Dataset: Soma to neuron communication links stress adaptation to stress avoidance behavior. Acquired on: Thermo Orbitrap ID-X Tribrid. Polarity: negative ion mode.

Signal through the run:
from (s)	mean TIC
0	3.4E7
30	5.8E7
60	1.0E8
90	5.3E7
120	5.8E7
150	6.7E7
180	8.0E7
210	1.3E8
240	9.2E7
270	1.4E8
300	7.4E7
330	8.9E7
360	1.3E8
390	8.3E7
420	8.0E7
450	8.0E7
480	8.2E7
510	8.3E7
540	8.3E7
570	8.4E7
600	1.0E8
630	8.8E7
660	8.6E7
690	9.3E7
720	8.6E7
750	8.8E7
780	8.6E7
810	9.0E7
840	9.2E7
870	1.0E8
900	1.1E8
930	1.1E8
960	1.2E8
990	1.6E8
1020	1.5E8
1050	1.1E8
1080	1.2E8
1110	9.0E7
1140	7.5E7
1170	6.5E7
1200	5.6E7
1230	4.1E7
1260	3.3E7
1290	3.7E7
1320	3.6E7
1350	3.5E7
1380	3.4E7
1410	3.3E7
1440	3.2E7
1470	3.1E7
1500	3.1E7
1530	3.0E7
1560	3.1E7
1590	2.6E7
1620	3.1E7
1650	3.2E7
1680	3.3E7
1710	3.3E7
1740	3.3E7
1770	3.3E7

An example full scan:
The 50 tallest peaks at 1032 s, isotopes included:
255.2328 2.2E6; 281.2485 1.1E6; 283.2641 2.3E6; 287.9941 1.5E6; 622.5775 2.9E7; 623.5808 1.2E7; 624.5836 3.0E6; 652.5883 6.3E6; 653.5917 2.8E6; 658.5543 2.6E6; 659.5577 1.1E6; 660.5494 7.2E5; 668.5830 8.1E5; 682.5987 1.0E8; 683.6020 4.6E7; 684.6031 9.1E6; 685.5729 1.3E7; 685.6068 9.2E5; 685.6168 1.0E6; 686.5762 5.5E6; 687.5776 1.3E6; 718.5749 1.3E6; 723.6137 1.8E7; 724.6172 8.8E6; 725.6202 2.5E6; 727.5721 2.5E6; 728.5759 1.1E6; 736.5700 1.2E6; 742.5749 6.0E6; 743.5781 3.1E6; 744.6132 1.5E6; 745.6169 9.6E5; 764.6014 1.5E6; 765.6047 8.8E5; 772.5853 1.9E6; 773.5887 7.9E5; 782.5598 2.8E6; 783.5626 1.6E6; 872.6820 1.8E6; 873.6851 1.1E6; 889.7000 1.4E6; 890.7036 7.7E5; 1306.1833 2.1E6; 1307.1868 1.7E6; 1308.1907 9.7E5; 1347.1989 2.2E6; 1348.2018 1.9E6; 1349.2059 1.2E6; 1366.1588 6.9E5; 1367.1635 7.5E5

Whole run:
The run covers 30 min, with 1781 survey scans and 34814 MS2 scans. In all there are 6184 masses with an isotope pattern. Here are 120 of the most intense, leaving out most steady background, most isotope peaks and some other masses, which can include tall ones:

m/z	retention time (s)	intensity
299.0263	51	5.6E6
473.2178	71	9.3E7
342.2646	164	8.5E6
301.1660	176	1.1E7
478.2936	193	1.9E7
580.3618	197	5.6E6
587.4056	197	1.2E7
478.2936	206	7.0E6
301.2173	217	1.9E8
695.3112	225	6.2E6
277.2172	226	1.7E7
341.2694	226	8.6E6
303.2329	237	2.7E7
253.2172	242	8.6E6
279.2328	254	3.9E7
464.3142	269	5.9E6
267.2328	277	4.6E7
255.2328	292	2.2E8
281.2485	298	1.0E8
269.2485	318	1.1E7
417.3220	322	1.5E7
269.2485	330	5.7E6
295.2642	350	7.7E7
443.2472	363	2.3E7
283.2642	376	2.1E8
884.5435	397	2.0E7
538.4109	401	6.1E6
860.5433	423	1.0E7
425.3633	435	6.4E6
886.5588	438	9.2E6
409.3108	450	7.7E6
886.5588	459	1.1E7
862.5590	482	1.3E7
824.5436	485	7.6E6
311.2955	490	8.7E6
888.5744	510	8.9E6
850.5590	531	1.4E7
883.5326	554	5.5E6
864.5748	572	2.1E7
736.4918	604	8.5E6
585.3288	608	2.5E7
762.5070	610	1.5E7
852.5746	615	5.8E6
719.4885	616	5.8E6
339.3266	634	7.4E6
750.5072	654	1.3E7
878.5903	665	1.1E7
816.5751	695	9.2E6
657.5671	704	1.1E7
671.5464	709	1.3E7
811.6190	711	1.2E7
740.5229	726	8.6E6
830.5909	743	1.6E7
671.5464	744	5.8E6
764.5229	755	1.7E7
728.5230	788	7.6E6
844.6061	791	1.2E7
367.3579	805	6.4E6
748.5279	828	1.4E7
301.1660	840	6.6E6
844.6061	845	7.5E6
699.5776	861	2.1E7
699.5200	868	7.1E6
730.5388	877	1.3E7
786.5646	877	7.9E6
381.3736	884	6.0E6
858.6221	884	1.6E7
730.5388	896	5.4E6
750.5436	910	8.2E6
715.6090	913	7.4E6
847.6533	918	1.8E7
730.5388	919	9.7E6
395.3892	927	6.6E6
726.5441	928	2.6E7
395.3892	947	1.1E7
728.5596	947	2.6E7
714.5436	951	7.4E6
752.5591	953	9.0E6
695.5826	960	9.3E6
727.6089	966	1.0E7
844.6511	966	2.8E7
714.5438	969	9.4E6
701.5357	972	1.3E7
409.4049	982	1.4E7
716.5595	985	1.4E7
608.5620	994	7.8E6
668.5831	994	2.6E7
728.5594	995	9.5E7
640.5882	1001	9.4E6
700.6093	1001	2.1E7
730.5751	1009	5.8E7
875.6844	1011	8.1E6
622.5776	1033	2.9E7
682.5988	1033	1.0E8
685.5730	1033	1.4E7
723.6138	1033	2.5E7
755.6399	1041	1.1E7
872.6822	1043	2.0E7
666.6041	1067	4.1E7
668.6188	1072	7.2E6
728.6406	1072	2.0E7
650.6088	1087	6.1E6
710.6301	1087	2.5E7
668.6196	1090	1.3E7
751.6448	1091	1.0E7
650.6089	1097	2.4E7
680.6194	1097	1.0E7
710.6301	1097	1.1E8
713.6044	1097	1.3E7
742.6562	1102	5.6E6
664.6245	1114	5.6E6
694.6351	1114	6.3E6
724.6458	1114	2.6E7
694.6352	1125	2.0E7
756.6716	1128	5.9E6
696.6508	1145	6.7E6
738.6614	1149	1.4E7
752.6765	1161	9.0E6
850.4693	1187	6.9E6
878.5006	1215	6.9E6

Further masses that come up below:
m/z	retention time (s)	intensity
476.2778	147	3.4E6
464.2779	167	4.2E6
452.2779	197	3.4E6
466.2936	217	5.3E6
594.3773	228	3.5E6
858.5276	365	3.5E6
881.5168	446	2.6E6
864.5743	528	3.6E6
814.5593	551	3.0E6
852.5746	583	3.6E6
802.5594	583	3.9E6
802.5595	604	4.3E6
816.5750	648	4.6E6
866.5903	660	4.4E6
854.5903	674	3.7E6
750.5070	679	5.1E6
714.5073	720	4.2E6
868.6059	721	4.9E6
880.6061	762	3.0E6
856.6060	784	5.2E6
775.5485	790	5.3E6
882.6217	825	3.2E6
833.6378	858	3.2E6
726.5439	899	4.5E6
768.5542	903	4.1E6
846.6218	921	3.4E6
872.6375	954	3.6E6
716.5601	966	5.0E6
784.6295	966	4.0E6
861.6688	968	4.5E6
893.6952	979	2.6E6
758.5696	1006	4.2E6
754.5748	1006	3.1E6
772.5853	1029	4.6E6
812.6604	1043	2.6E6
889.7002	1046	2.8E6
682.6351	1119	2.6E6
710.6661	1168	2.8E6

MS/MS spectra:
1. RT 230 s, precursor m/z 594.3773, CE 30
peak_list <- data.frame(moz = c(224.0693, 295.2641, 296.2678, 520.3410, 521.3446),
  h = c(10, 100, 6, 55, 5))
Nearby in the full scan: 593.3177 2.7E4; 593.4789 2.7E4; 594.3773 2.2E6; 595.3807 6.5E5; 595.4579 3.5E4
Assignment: A weak lead: LPC 19:1, C27H54NO7P, [M+CH3COO]-.
Assigned peaks:
- 224.0693 C7H15NO5P-
- 295.2641 C19H35O2-
- 520.3410 C26H51NO7P- loss of C3H6O2

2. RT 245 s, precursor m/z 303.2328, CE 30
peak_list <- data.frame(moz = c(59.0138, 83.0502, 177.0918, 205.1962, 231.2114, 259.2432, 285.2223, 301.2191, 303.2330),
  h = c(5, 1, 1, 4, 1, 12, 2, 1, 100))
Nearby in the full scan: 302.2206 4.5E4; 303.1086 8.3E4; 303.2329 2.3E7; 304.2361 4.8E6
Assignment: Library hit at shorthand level: FA 20:4 | C20H32O2 | [M-H]-.
Assigned peaks:
- 59.0138 C2H3O2-
- 83.0502 C5H7O-
- 177.0918 C11H13O2-
- 205.1962 C15H25- loss of C5H6O2
- 231.2114 C17H27- loss of C3H4O2
- 259.2432 C19H31- loss of CO2
- 285.2223 C20H29O- loss of H2O
- 303.2330 C20H31O2- (precursor)

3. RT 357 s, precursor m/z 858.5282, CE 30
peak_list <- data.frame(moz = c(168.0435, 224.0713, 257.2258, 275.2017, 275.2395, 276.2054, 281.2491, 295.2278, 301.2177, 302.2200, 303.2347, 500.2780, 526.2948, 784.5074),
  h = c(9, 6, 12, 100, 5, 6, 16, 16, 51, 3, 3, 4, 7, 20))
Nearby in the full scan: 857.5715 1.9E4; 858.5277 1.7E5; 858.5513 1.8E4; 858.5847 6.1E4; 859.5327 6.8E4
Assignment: [M+CH3COO]- of PC 38:9, C46H74NO8P.
Assigned peaks:
- 168.0435 C4H11NO4P-
- 224.0713 C14H10NO2-
- 275.2017 C18H27O2-
- 281.2491 C18H33O2-
- 295.2278 C18H31O3-
- 301.2177 C20H29O2-
- 500.2780 C25H43NO7P-
- 526.2948 C27H45NO7P-

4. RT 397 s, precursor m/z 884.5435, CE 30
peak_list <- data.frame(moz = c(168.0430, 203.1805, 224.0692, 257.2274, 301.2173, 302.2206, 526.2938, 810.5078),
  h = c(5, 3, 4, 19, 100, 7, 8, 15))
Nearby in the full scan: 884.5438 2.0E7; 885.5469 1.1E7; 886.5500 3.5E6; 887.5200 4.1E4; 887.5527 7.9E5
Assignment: [M+CH3COO]- of PC 20:5_20:5, C48H76NO8P (rule-based lipid annotation).
Assigned peaks:
- 168.0430 C4H11NO4P-
- 257.2274 C19H29-
- 301.2173 C20H29O2-
- 526.2938 C27H45NO7P-
- 810.5078 C47H73NO8P- loss of C3H6O2

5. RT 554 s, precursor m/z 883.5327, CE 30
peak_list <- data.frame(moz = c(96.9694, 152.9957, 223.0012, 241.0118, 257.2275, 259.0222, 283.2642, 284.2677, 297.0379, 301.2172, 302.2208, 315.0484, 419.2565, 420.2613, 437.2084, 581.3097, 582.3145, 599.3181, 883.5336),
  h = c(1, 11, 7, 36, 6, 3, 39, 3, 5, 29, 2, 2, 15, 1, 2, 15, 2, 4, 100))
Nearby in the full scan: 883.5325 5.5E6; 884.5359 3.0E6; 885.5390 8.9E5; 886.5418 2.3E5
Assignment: The fragments point to phosphatidylinositol: PI 18:0_20:5, C47H81O13P, [M-H]-.
Assigned peaks:
- 152.9957 C3H6O5P-
- 223.0012 C6H8O7P-
- 241.0118 C6H10O8P-
- 257.2275 C19H29-
- 259.0222 C6H12O9P-
- 283.2642 C18H35O2-
- 297.0379 C9H14O9P-
- 301.2172 C20H29O2-
- 315.0484 C9H16O10P-
- 419.2565 C21H40O6P-
- 581.3097 C27H50O11P-
- 883.5336 C47H80O13P- (precursor)

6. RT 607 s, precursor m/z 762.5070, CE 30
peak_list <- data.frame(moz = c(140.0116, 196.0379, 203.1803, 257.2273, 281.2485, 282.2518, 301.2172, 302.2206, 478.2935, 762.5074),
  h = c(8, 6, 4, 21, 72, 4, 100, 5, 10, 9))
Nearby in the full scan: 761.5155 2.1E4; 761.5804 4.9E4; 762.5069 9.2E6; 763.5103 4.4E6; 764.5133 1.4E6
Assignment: [M-H]- of PE 18:1_20:5, C43H74NO8P (rule-based lipid annotation).
Assigned peaks:
- 140.0116 C2H7NO4P-
- 196.0379 C5H11NO5P-
- 203.1803 C15H23-
- 257.2273 C19H29-
- 281.2485 C18H33O2-
- 301.2172 C20H29O2-
- 478.2935 C23H45NO7P-
- 762.5074 C43H73NO8P- (precursor)

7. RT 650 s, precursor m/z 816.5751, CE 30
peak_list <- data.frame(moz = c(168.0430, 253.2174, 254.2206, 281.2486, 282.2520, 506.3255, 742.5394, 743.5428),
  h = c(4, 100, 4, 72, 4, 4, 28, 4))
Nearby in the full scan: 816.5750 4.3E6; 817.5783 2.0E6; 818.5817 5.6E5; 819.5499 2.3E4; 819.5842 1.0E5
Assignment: phosphatidylcholine; PC 16:1_18:1; C42H80NO8P; [M+CH3COO]-.
Assigned peaks:
- 253.2174 C16H29O2-
- 281.2486 C18H33O2-
- 506.3255 C25H49NO7P-
- 742.5394 C41H77NO8P- loss of C3H6O2

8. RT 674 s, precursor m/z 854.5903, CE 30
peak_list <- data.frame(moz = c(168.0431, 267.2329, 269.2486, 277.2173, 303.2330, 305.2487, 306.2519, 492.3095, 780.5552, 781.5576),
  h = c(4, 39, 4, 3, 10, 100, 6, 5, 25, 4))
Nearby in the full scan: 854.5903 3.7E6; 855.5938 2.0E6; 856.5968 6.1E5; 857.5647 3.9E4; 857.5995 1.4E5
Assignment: Lipid: PC 17:1_20:3 (C45H82NO8P, [M+CH3COO]-).
Assigned peaks:
- 267.2329 C17H31O2-
- 303.2330 C20H31O2-
- 305.2487 C20H33O2-
- 492.3095 C24H47NO7P-
- 780.5552 C44H79NO8P- loss of C3H6O2

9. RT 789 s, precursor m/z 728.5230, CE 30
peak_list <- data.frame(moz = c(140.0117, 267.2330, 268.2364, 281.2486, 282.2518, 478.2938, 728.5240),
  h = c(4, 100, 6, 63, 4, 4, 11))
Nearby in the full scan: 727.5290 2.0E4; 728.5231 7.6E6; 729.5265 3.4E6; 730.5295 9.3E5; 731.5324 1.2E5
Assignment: Lipid: PE 17:1_18:1 (C40H76NO8P, [M-H]-).
Assigned peaks:
- 140.0117 C2H7NO4P-
- 267.2330 C17H31O2-
- 281.2486 C18H33O2-
- 728.5240 C40H75NO8P- (precursor)

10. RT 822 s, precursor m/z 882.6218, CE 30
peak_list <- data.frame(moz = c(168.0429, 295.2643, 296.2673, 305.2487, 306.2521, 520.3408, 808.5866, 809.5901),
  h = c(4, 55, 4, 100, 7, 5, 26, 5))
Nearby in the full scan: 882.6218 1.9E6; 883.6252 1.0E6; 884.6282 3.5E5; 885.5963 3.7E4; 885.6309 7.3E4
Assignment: Lipid: PC 19:1_20:3 (C47H86NO8P, [M+CH3COO]-).
Assigned peaks:
- 295.2643 C19H35O2-
- 305.2487 C20H33O2-
- 520.3408 C26H51NO7P-
- 808.5866 C46H83NO8P- loss of C3H6O2

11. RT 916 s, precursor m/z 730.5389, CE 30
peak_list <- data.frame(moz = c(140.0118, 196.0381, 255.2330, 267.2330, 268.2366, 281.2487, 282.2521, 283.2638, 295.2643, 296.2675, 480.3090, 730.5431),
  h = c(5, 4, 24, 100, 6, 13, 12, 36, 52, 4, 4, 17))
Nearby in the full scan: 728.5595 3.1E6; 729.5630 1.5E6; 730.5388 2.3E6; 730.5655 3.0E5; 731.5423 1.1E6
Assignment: Fragments are those of a phosphatidylethanolamine. Mass fits PE 35:1, C40H78NO8P, as [M-H]-.
Assigned peaks:
- 140.0118 C2H7NO4P-
- 255.2330 C16H31O2-
- 267.2330 C17H31O2-
- 281.2487 C18H33O2-
- 283.2638 C18H35O2-
- 295.2643 C19H35O2-
- 480.3090 C23H47NO7P-
- 730.5431 C40H77NO8P- (precursor)

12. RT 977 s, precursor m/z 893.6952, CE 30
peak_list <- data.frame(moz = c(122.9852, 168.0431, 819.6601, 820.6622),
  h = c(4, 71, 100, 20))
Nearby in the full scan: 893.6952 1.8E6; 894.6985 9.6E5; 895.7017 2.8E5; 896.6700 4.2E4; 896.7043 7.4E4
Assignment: A weak lead: SM 41:0;O4, C46H95N2O8P, [M+CH3COO]-.
Assigned peaks:
- 168.0431 C4H11NO4P-
- 819.6601 C45H92N2O8P- loss of C3H6O2

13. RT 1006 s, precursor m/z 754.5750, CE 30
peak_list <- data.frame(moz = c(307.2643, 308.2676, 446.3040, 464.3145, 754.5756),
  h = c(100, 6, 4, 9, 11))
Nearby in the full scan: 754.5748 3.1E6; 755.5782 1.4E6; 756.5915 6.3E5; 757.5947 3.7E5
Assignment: [M-H]- of PE O-38:3, C43H82NO7P.
Assigned peaks:
- 307.2643 C20H35O2-
- 446.3040 C23H45NO5P-
- 464.3145 C23H47NO6P-
- 754.5756 C43H81NO7P- (precursor)

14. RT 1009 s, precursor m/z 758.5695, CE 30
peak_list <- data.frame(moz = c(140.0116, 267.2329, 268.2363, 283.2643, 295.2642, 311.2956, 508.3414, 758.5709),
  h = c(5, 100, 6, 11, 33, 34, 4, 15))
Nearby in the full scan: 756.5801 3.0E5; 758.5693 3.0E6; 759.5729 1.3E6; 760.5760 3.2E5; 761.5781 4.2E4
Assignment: Fragments are those of a phosphatidylethanolamine. Mass fits PE 17:1_20:0, C42H82NO8P, as [M-H]-.
Assigned peaks:
- 140.0116 C2H7NO4P-
- 267.2329 C17H31O2-
- 283.2643 C18H35O2-
- 295.2642 C19H35O2-
- 311.2956 C20H39O2-
- 508.3414 C25H51NO7P-
- 758.5709 C42H81NO8P- (precursor)

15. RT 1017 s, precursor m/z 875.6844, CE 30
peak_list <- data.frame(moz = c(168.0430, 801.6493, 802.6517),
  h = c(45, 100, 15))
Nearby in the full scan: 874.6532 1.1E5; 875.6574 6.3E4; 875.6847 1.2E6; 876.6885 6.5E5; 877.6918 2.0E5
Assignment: Probably SM 41:1;O3, C46H93N2O7P, as [M+CH3COO]-.
Assigned peaks:
- 168.0430 C4H11NO4P-
- 801.6493 C45H90N2O7P- loss of C3H6O2

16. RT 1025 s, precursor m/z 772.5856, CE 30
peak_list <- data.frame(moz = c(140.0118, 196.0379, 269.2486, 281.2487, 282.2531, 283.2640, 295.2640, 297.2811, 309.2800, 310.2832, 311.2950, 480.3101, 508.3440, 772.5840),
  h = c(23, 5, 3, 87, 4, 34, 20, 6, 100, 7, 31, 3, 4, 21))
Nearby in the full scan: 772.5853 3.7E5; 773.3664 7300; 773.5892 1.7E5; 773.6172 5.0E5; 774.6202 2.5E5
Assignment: phosphatidylethanolamine; PE 38:1; C43H84NO8P; [M-H]-.
Assigned peaks:
- 140.0118 C2H7NO4P-
- 196.0379 C5H11NO5P-
- 281.2487 C18H33O2-
- 283.2640 C18H35O2-
- 295.2640 C19H35O2-
- 309.2800 C20H37O2-
- 311.2950 C20H39O2-
- 772.5840 C43H83NO8P- (precursor)

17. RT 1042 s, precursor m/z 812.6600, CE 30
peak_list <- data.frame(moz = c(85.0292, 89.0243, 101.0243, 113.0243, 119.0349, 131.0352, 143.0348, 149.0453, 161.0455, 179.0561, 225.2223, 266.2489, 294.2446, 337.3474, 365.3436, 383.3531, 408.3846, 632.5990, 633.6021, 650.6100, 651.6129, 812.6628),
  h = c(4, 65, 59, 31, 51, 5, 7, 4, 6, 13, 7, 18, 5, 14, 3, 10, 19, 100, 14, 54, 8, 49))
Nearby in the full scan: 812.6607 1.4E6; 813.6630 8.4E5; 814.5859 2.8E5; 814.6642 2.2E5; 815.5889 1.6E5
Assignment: [M-H]- of HexCer 41:1;O3, C47H91NO9.
Assigned peaks:
- 85.0292 C4H5O2-
- 89.0243 C3H5O3-
- 101.0243 C4H5O3-
- 113.0243 C5H5O3-
- 119.0349 C4H7O4-
- 131.0352 C5H7O4-
- 143.0348 C6H7O4-
- 149.0453 C5H9O5-
- 161.0455 C6H9O5-
- 179.0561 C6H11O6-
- 225.2223 C15H29O-
- 266.2489 C17H32NO-
- 294.2446 C18H32NO2-
- 337.3474 C23H45O-
- 383.3531 C24H47O3-
- 408.3846 C26H50NO2-
- 632.5990 C41H78NO3-
- 650.6100 C41H80NO4-
- 812.6628 C47H90NO9- (precursor)

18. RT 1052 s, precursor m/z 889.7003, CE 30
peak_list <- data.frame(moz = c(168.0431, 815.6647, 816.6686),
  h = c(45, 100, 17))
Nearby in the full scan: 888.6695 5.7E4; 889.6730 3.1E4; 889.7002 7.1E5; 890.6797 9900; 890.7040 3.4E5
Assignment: [M+CH3COO]- of SM 42:1;O3, C47H95N2O7P.
Assigned peaks:
- 168.0431 C4H11NO4P-
- 815.6647 C46H92N2O7P- loss of C3H6O2

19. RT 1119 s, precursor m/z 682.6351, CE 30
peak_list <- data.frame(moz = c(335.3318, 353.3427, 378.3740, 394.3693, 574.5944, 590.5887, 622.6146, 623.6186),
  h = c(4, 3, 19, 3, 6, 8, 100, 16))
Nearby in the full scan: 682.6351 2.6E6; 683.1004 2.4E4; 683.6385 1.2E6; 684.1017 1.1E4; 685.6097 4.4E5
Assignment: [M+CH3COO]- of Cer 40:0;O2, C40H81NO3.
Assigned peaks:
- 335.3318 C23H43O-
- 378.3740 C25H48NO-
- 574.5944 C39H76NO-
- 590.5887 C39H76NO2- loss of C3H8O3
- 622.6146 C40H80NO3- loss of C2H4O2

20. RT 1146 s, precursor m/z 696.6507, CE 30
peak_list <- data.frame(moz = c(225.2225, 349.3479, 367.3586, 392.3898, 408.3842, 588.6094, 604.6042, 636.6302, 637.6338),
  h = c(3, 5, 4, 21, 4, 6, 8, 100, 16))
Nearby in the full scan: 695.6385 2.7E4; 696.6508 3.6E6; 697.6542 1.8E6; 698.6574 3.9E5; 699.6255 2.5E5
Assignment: [M+CH3COO]- of Cer 41:0;O2, C41H83NO3.
Assigned peaks:
- 349.3479 C24H45O-
- 392.3898 C26H50NO-
- 588.6094 C40H78NO-
- 604.6042 C40H78NO2- loss of C3H8O3
- 636.6302 C41H82NO3- loss of C2H4O2

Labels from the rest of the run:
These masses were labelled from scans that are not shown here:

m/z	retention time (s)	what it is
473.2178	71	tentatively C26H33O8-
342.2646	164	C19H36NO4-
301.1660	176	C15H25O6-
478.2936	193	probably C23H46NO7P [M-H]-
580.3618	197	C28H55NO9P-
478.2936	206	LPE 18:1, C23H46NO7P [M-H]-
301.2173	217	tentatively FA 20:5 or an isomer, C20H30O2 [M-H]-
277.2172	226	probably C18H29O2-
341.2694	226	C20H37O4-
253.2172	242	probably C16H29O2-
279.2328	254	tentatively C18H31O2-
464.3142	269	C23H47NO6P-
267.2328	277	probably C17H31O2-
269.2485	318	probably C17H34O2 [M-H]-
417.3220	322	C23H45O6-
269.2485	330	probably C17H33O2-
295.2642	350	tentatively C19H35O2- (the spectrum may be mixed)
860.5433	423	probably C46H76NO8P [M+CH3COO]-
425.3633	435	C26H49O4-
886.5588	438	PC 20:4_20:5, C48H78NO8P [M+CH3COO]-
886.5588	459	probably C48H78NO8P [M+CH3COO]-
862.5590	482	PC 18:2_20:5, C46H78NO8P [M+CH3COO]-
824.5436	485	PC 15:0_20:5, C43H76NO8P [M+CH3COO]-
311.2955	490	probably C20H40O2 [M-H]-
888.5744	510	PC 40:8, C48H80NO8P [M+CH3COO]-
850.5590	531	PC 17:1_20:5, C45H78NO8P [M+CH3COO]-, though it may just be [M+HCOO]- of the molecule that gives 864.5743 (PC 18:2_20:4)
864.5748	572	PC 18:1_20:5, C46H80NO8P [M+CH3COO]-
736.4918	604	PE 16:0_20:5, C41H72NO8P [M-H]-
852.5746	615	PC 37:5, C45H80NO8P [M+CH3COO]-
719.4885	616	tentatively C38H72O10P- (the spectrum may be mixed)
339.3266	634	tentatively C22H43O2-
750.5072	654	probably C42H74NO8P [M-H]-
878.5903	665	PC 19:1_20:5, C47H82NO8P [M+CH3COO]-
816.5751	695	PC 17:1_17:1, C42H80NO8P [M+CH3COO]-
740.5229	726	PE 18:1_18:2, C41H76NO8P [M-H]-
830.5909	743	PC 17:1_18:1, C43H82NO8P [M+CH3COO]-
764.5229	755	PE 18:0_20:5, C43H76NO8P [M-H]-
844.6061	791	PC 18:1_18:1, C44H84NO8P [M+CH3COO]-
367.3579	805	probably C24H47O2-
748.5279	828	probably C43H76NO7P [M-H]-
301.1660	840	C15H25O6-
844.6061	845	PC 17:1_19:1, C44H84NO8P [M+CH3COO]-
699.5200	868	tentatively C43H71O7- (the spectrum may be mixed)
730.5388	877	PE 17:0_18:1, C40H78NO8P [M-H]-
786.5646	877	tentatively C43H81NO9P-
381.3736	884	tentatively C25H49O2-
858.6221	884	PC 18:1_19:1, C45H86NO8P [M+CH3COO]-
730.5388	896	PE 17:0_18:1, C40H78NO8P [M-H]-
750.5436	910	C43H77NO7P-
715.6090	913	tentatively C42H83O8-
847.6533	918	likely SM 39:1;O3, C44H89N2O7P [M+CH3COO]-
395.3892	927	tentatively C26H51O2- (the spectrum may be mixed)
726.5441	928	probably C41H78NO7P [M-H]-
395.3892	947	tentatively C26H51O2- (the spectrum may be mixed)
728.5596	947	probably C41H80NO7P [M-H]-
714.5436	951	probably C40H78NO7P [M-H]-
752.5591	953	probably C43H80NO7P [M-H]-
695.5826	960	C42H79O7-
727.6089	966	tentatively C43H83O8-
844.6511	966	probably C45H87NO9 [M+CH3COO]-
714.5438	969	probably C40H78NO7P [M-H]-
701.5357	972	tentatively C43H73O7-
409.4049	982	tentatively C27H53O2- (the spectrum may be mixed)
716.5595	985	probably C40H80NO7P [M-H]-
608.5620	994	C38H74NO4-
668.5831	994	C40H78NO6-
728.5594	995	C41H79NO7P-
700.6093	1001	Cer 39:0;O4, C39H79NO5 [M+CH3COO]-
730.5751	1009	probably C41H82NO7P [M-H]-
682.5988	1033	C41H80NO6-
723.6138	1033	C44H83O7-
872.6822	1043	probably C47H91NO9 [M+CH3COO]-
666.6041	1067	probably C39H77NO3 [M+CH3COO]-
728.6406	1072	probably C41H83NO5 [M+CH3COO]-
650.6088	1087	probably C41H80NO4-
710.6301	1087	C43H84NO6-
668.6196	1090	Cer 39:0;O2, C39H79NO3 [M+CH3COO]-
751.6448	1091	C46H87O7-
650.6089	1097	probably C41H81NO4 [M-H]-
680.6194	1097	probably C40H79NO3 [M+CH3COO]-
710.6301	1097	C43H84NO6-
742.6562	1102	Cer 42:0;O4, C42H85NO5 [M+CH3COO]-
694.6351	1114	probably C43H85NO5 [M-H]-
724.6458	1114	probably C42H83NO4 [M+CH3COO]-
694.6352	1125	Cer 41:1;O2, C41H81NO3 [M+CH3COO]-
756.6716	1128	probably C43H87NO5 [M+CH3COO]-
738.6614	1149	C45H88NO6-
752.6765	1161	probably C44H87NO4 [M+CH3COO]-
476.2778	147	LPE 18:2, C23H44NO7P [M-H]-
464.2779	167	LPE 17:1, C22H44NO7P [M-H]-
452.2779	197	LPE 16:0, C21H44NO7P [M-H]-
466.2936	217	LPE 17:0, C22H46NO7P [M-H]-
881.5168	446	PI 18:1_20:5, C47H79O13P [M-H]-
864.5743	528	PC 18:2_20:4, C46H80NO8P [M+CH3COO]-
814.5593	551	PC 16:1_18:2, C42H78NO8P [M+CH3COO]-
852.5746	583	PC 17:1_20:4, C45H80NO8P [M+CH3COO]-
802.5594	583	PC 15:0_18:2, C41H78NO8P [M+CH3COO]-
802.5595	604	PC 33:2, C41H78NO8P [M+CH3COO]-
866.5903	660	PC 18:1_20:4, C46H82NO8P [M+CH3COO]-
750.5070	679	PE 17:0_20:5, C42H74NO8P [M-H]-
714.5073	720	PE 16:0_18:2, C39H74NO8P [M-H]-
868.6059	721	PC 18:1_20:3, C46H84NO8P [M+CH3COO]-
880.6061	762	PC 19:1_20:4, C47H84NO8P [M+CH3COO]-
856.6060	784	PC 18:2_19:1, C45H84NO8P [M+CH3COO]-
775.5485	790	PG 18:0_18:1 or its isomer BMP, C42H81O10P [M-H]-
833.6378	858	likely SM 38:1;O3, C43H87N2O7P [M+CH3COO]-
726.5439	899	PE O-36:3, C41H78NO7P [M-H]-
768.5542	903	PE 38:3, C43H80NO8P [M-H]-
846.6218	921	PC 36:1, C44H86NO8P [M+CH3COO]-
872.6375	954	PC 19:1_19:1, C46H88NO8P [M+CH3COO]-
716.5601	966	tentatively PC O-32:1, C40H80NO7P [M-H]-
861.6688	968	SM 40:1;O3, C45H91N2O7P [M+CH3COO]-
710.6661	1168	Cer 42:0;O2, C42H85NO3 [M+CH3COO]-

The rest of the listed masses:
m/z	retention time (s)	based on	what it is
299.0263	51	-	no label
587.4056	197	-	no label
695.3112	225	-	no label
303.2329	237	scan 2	putatively FA 20:4, C20H32O2 [M-H]-
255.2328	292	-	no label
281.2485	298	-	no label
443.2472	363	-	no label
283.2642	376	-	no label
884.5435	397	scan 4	PC 20:5_20:5, C48H76NO8P [M+CH3COO]-
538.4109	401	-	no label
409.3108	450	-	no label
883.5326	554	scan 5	PI 18:0_20:5, C47H81O13P [M-H]-
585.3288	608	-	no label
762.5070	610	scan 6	PE 18:1_20:5, C43H74NO8P [M-H]-
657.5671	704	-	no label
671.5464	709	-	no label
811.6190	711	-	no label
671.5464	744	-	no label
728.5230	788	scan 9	PE 17:1_18:1, C40H76NO8P [M-H]-
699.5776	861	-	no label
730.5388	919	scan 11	PE 35:1, C40H78NO8P [M-H]-
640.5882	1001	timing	probably [M-H]- of the molecule that gives 700.6093 (Cer 39:0;O4)
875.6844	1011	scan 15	likely SM 41:1;O3, C46H93N2O7P [M+CH3COO]-
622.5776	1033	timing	probably [M-H]- of the molecule that gives 682.5988 (C39H77NO4)
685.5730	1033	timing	probably [M+NO3]- of the molecule that gives 682.5988 (C39H77NO4)
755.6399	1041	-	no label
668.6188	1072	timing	probably [M-H]- of the molecule that gives 728.6406 (C41H83NO5)
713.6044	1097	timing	probably [M+NO3]- of the molecule that gives 650.6089 (C41H81NO4)
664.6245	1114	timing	probably [M-H]- of the molecule that gives 724.6458 (C42H83NO4)
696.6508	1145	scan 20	Cer 41:0;O2, C41H83NO3 [M+CH3COO]-
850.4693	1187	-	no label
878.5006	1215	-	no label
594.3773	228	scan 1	tentatively LPC 19:1, C27H54NO7P [M+CH3COO]-
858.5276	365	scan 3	PC 38:9, C46H74NO8P [M+CH3COO]-
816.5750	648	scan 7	PC 16:1_18:1, C42H80NO8P [M+CH3COO]-
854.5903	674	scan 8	PC 17:1_20:3, C45H82NO8P [M+CH3COO]-
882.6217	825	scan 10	PC 19:1_20:3, C47H86NO8P [M+CH3COO]-
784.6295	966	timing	probably [M-H]- of the molecule that gives 844.6511 (C45H87NO9)
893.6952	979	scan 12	tentatively SM 41:0;O4, C46H95N2O8P [M+CH3COO]-
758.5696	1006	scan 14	PE 17:1_20:0, C42H82NO8P [M-H]-
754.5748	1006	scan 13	PE O-38:3, C43H82NO7P [M-H]-
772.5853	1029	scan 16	PE 38:1, C43H84NO8P [M-H]-
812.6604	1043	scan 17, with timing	probably [M-H]- of the molecule that gives 872.6822 (C47H91NO9)
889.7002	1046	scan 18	SM 42:1;O3, C47H95N2O7P [M+CH3COO]-
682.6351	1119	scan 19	Cer 40:0;O2, C40H81NO3 [M+CH3COO]-

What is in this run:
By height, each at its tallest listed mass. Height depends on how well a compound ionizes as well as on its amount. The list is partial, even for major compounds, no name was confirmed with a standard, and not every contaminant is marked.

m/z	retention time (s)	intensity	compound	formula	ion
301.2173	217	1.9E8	tentatively FA 20:5 or an isomer	C20H30O2	[M-H]-
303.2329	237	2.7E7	putatively FA 20:4	C20H32O2	[M-H]-
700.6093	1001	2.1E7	Cer 39:0;O4	C39H79NO5	[M+CH3COO]-
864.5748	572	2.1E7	PC 18:1_20:5	C46H80NO8P	[M+CH3COO]-
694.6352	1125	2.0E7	Cer 41:1;O2	C41H81NO3	[M+CH3COO]-
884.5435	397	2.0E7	PC 20:5_20:5	C48H76NO8P	[M+CH3COO]-
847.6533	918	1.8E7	likely SM 39:1;O3	C44H89N2O7P	[M+CH3COO]-
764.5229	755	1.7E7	PE 18:0_20:5	C43H76NO8P	[M-H]-
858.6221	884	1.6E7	PC 18:1_19:1	C45H86NO8P	[M+CH3COO]-
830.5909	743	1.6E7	PC 17:1_18:1	C43H82NO8P	[M+CH3COO]-
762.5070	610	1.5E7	PE 18:1_20:5	C43H74NO8P	[M-H]-
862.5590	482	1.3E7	PC 18:2_20:5	C46H78NO8P	[M+CH3COO]-
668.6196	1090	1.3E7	Cer 39:0;O2	C39H79NO3	[M+CH3COO]-
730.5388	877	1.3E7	PE 17:0_18:1	C40H78NO8P	[M-H]-
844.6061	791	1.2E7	PC 18:1_18:1	C44H84NO8P	[M+CH3COO]-
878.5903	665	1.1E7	PC 19:1_20:5	C47H82NO8P	[M+CH3COO]-
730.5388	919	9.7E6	PE 35:1	C40H78NO8P	[M-H]-
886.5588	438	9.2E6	PC 20:4_20:5	C48H78NO8P	[M+CH3COO]-
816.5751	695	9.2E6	PC 17:1_17:1	C42H80NO8P	[M+CH3COO]-
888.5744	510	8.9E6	PC 40:8	C48H80NO8P	[M+CH3COO]-
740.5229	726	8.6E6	PE 18:1_18:2	C41H76NO8P	[M-H]-
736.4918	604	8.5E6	PE 16:0_20:5	C41H72NO8P	[M-H]-
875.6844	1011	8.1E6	likely SM 41:1;O3	C46H93N2O7P	[M+CH3COO]-
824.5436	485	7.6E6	PC 15:0_20:5	C43H76NO8P	[M+CH3COO]-
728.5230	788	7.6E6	PE 17:1_18:1	C40H76NO8P	[M-H]-
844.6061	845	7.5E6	PC 17:1_19:1	C44H84NO8P	[M+CH3COO]-
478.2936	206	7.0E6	LPE 18:1	C23H46NO7P	[M-H]-
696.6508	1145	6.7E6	Cer 41:0;O2	C41H83NO3	[M+CH3COO]-
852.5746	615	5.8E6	PC 37:5	C45H80NO8P	[M+CH3COO]-
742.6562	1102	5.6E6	Cer 42:0;O4	C42H85NO5	[M+CH3COO]-
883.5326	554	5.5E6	PI 18:0_20:5	C47H81O13P	[M-H]-
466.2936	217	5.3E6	LPE 17:0	C22H46NO7P	[M-H]-
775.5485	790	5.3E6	PG 18:0_18:1 or its isomer BMP	C42H81O10P	[M-H]-
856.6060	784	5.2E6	PC 18:2_19:1	C45H84NO8P	[M+CH3COO]-
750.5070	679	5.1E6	PE 17:0_20:5	C42H74NO8P	[M-H]-
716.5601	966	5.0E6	tentatively PC O-32:1	C40H80NO7P	[M-H]-
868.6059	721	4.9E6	PC 18:1_20:3	C46H84NO8P	[M+CH3COO]-
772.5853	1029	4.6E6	PE 38:1	C43H84NO8P	[M-H]-
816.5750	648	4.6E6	PC 16:1_18:1	C42H80NO8P	[M+CH3COO]-
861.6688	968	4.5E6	SM 40:1;O3	C45H91N2O7P	[M+CH3COO]-
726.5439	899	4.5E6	PE O-36:3	C41H78NO7P	[M-H]-
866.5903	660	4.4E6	PC 18:1_20:4	C46H82NO8P	[M+CH3COO]-
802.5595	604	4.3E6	PC 33:2	C41H78NO8P	[M+CH3COO]-
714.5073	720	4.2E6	PE 16:0_18:2	C39H74NO8P	[M-H]-
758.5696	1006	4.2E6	PE 17:1_20:0	C42H82NO8P	[M-H]-
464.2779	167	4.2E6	LPE 17:1	C22H44NO7P	[M-H]-
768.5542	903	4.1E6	PE 38:3	C43H80NO8P	[M-H]-
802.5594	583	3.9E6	PC 15:0_18:2	C41H78NO8P	[M+CH3COO]-
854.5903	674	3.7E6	PC 17:1_20:3	C45H82NO8P	[M+CH3COO]-
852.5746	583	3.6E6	PC 17:1_20:4	C45H80NO8P	[M+CH3COO]-
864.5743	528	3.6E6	PC 18:2_20:4	C46H80NO8P	[M+CH3COO]-
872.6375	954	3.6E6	PC 19:1_19:1	C46H88NO8P	[M+CH3COO]-
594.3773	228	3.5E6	tentatively LPC 19:1	C27H54NO7P	[M+CH3COO]-
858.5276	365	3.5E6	PC 38:9	C46H74NO8P	[M+CH3COO]-
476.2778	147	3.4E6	LPE 18:2	C23H44NO7P	[M-H]-
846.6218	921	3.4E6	PC 36:1	C44H86NO8P	[M+CH3COO]-
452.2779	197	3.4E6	LPE 16:0	C21H44NO7P	[M-H]-
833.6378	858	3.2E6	likely SM 38:1;O3	C43H87N2O7P	[M+CH3COO]-
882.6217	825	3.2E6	PC 19:1_20:3	C47H86NO8P	[M+CH3COO]-
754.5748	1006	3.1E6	PE O-38:3	C43H82NO7P	[M-H]-
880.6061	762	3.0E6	PC 19:1_20:4	C47H84NO8P	[M+CH3COO]-
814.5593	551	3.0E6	PC 16:1_18:2	C42H78NO8P	[M+CH3COO]-
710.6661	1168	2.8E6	Cer 42:0;O2	C42H85NO3	[M+CH3COO]-
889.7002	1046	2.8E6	SM 42:1;O3	C47H95N2O7P	[M+CH3COO]-
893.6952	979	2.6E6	tentatively SM 41:0;O4	C46H95N2O8P	[M+CH3COO]-
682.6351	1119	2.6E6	Cer 40:0;O2	C40H81NO3	[M+CH3COO]-
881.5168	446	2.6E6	PI 18:1_20:5	C47H79O13P	[M-H]-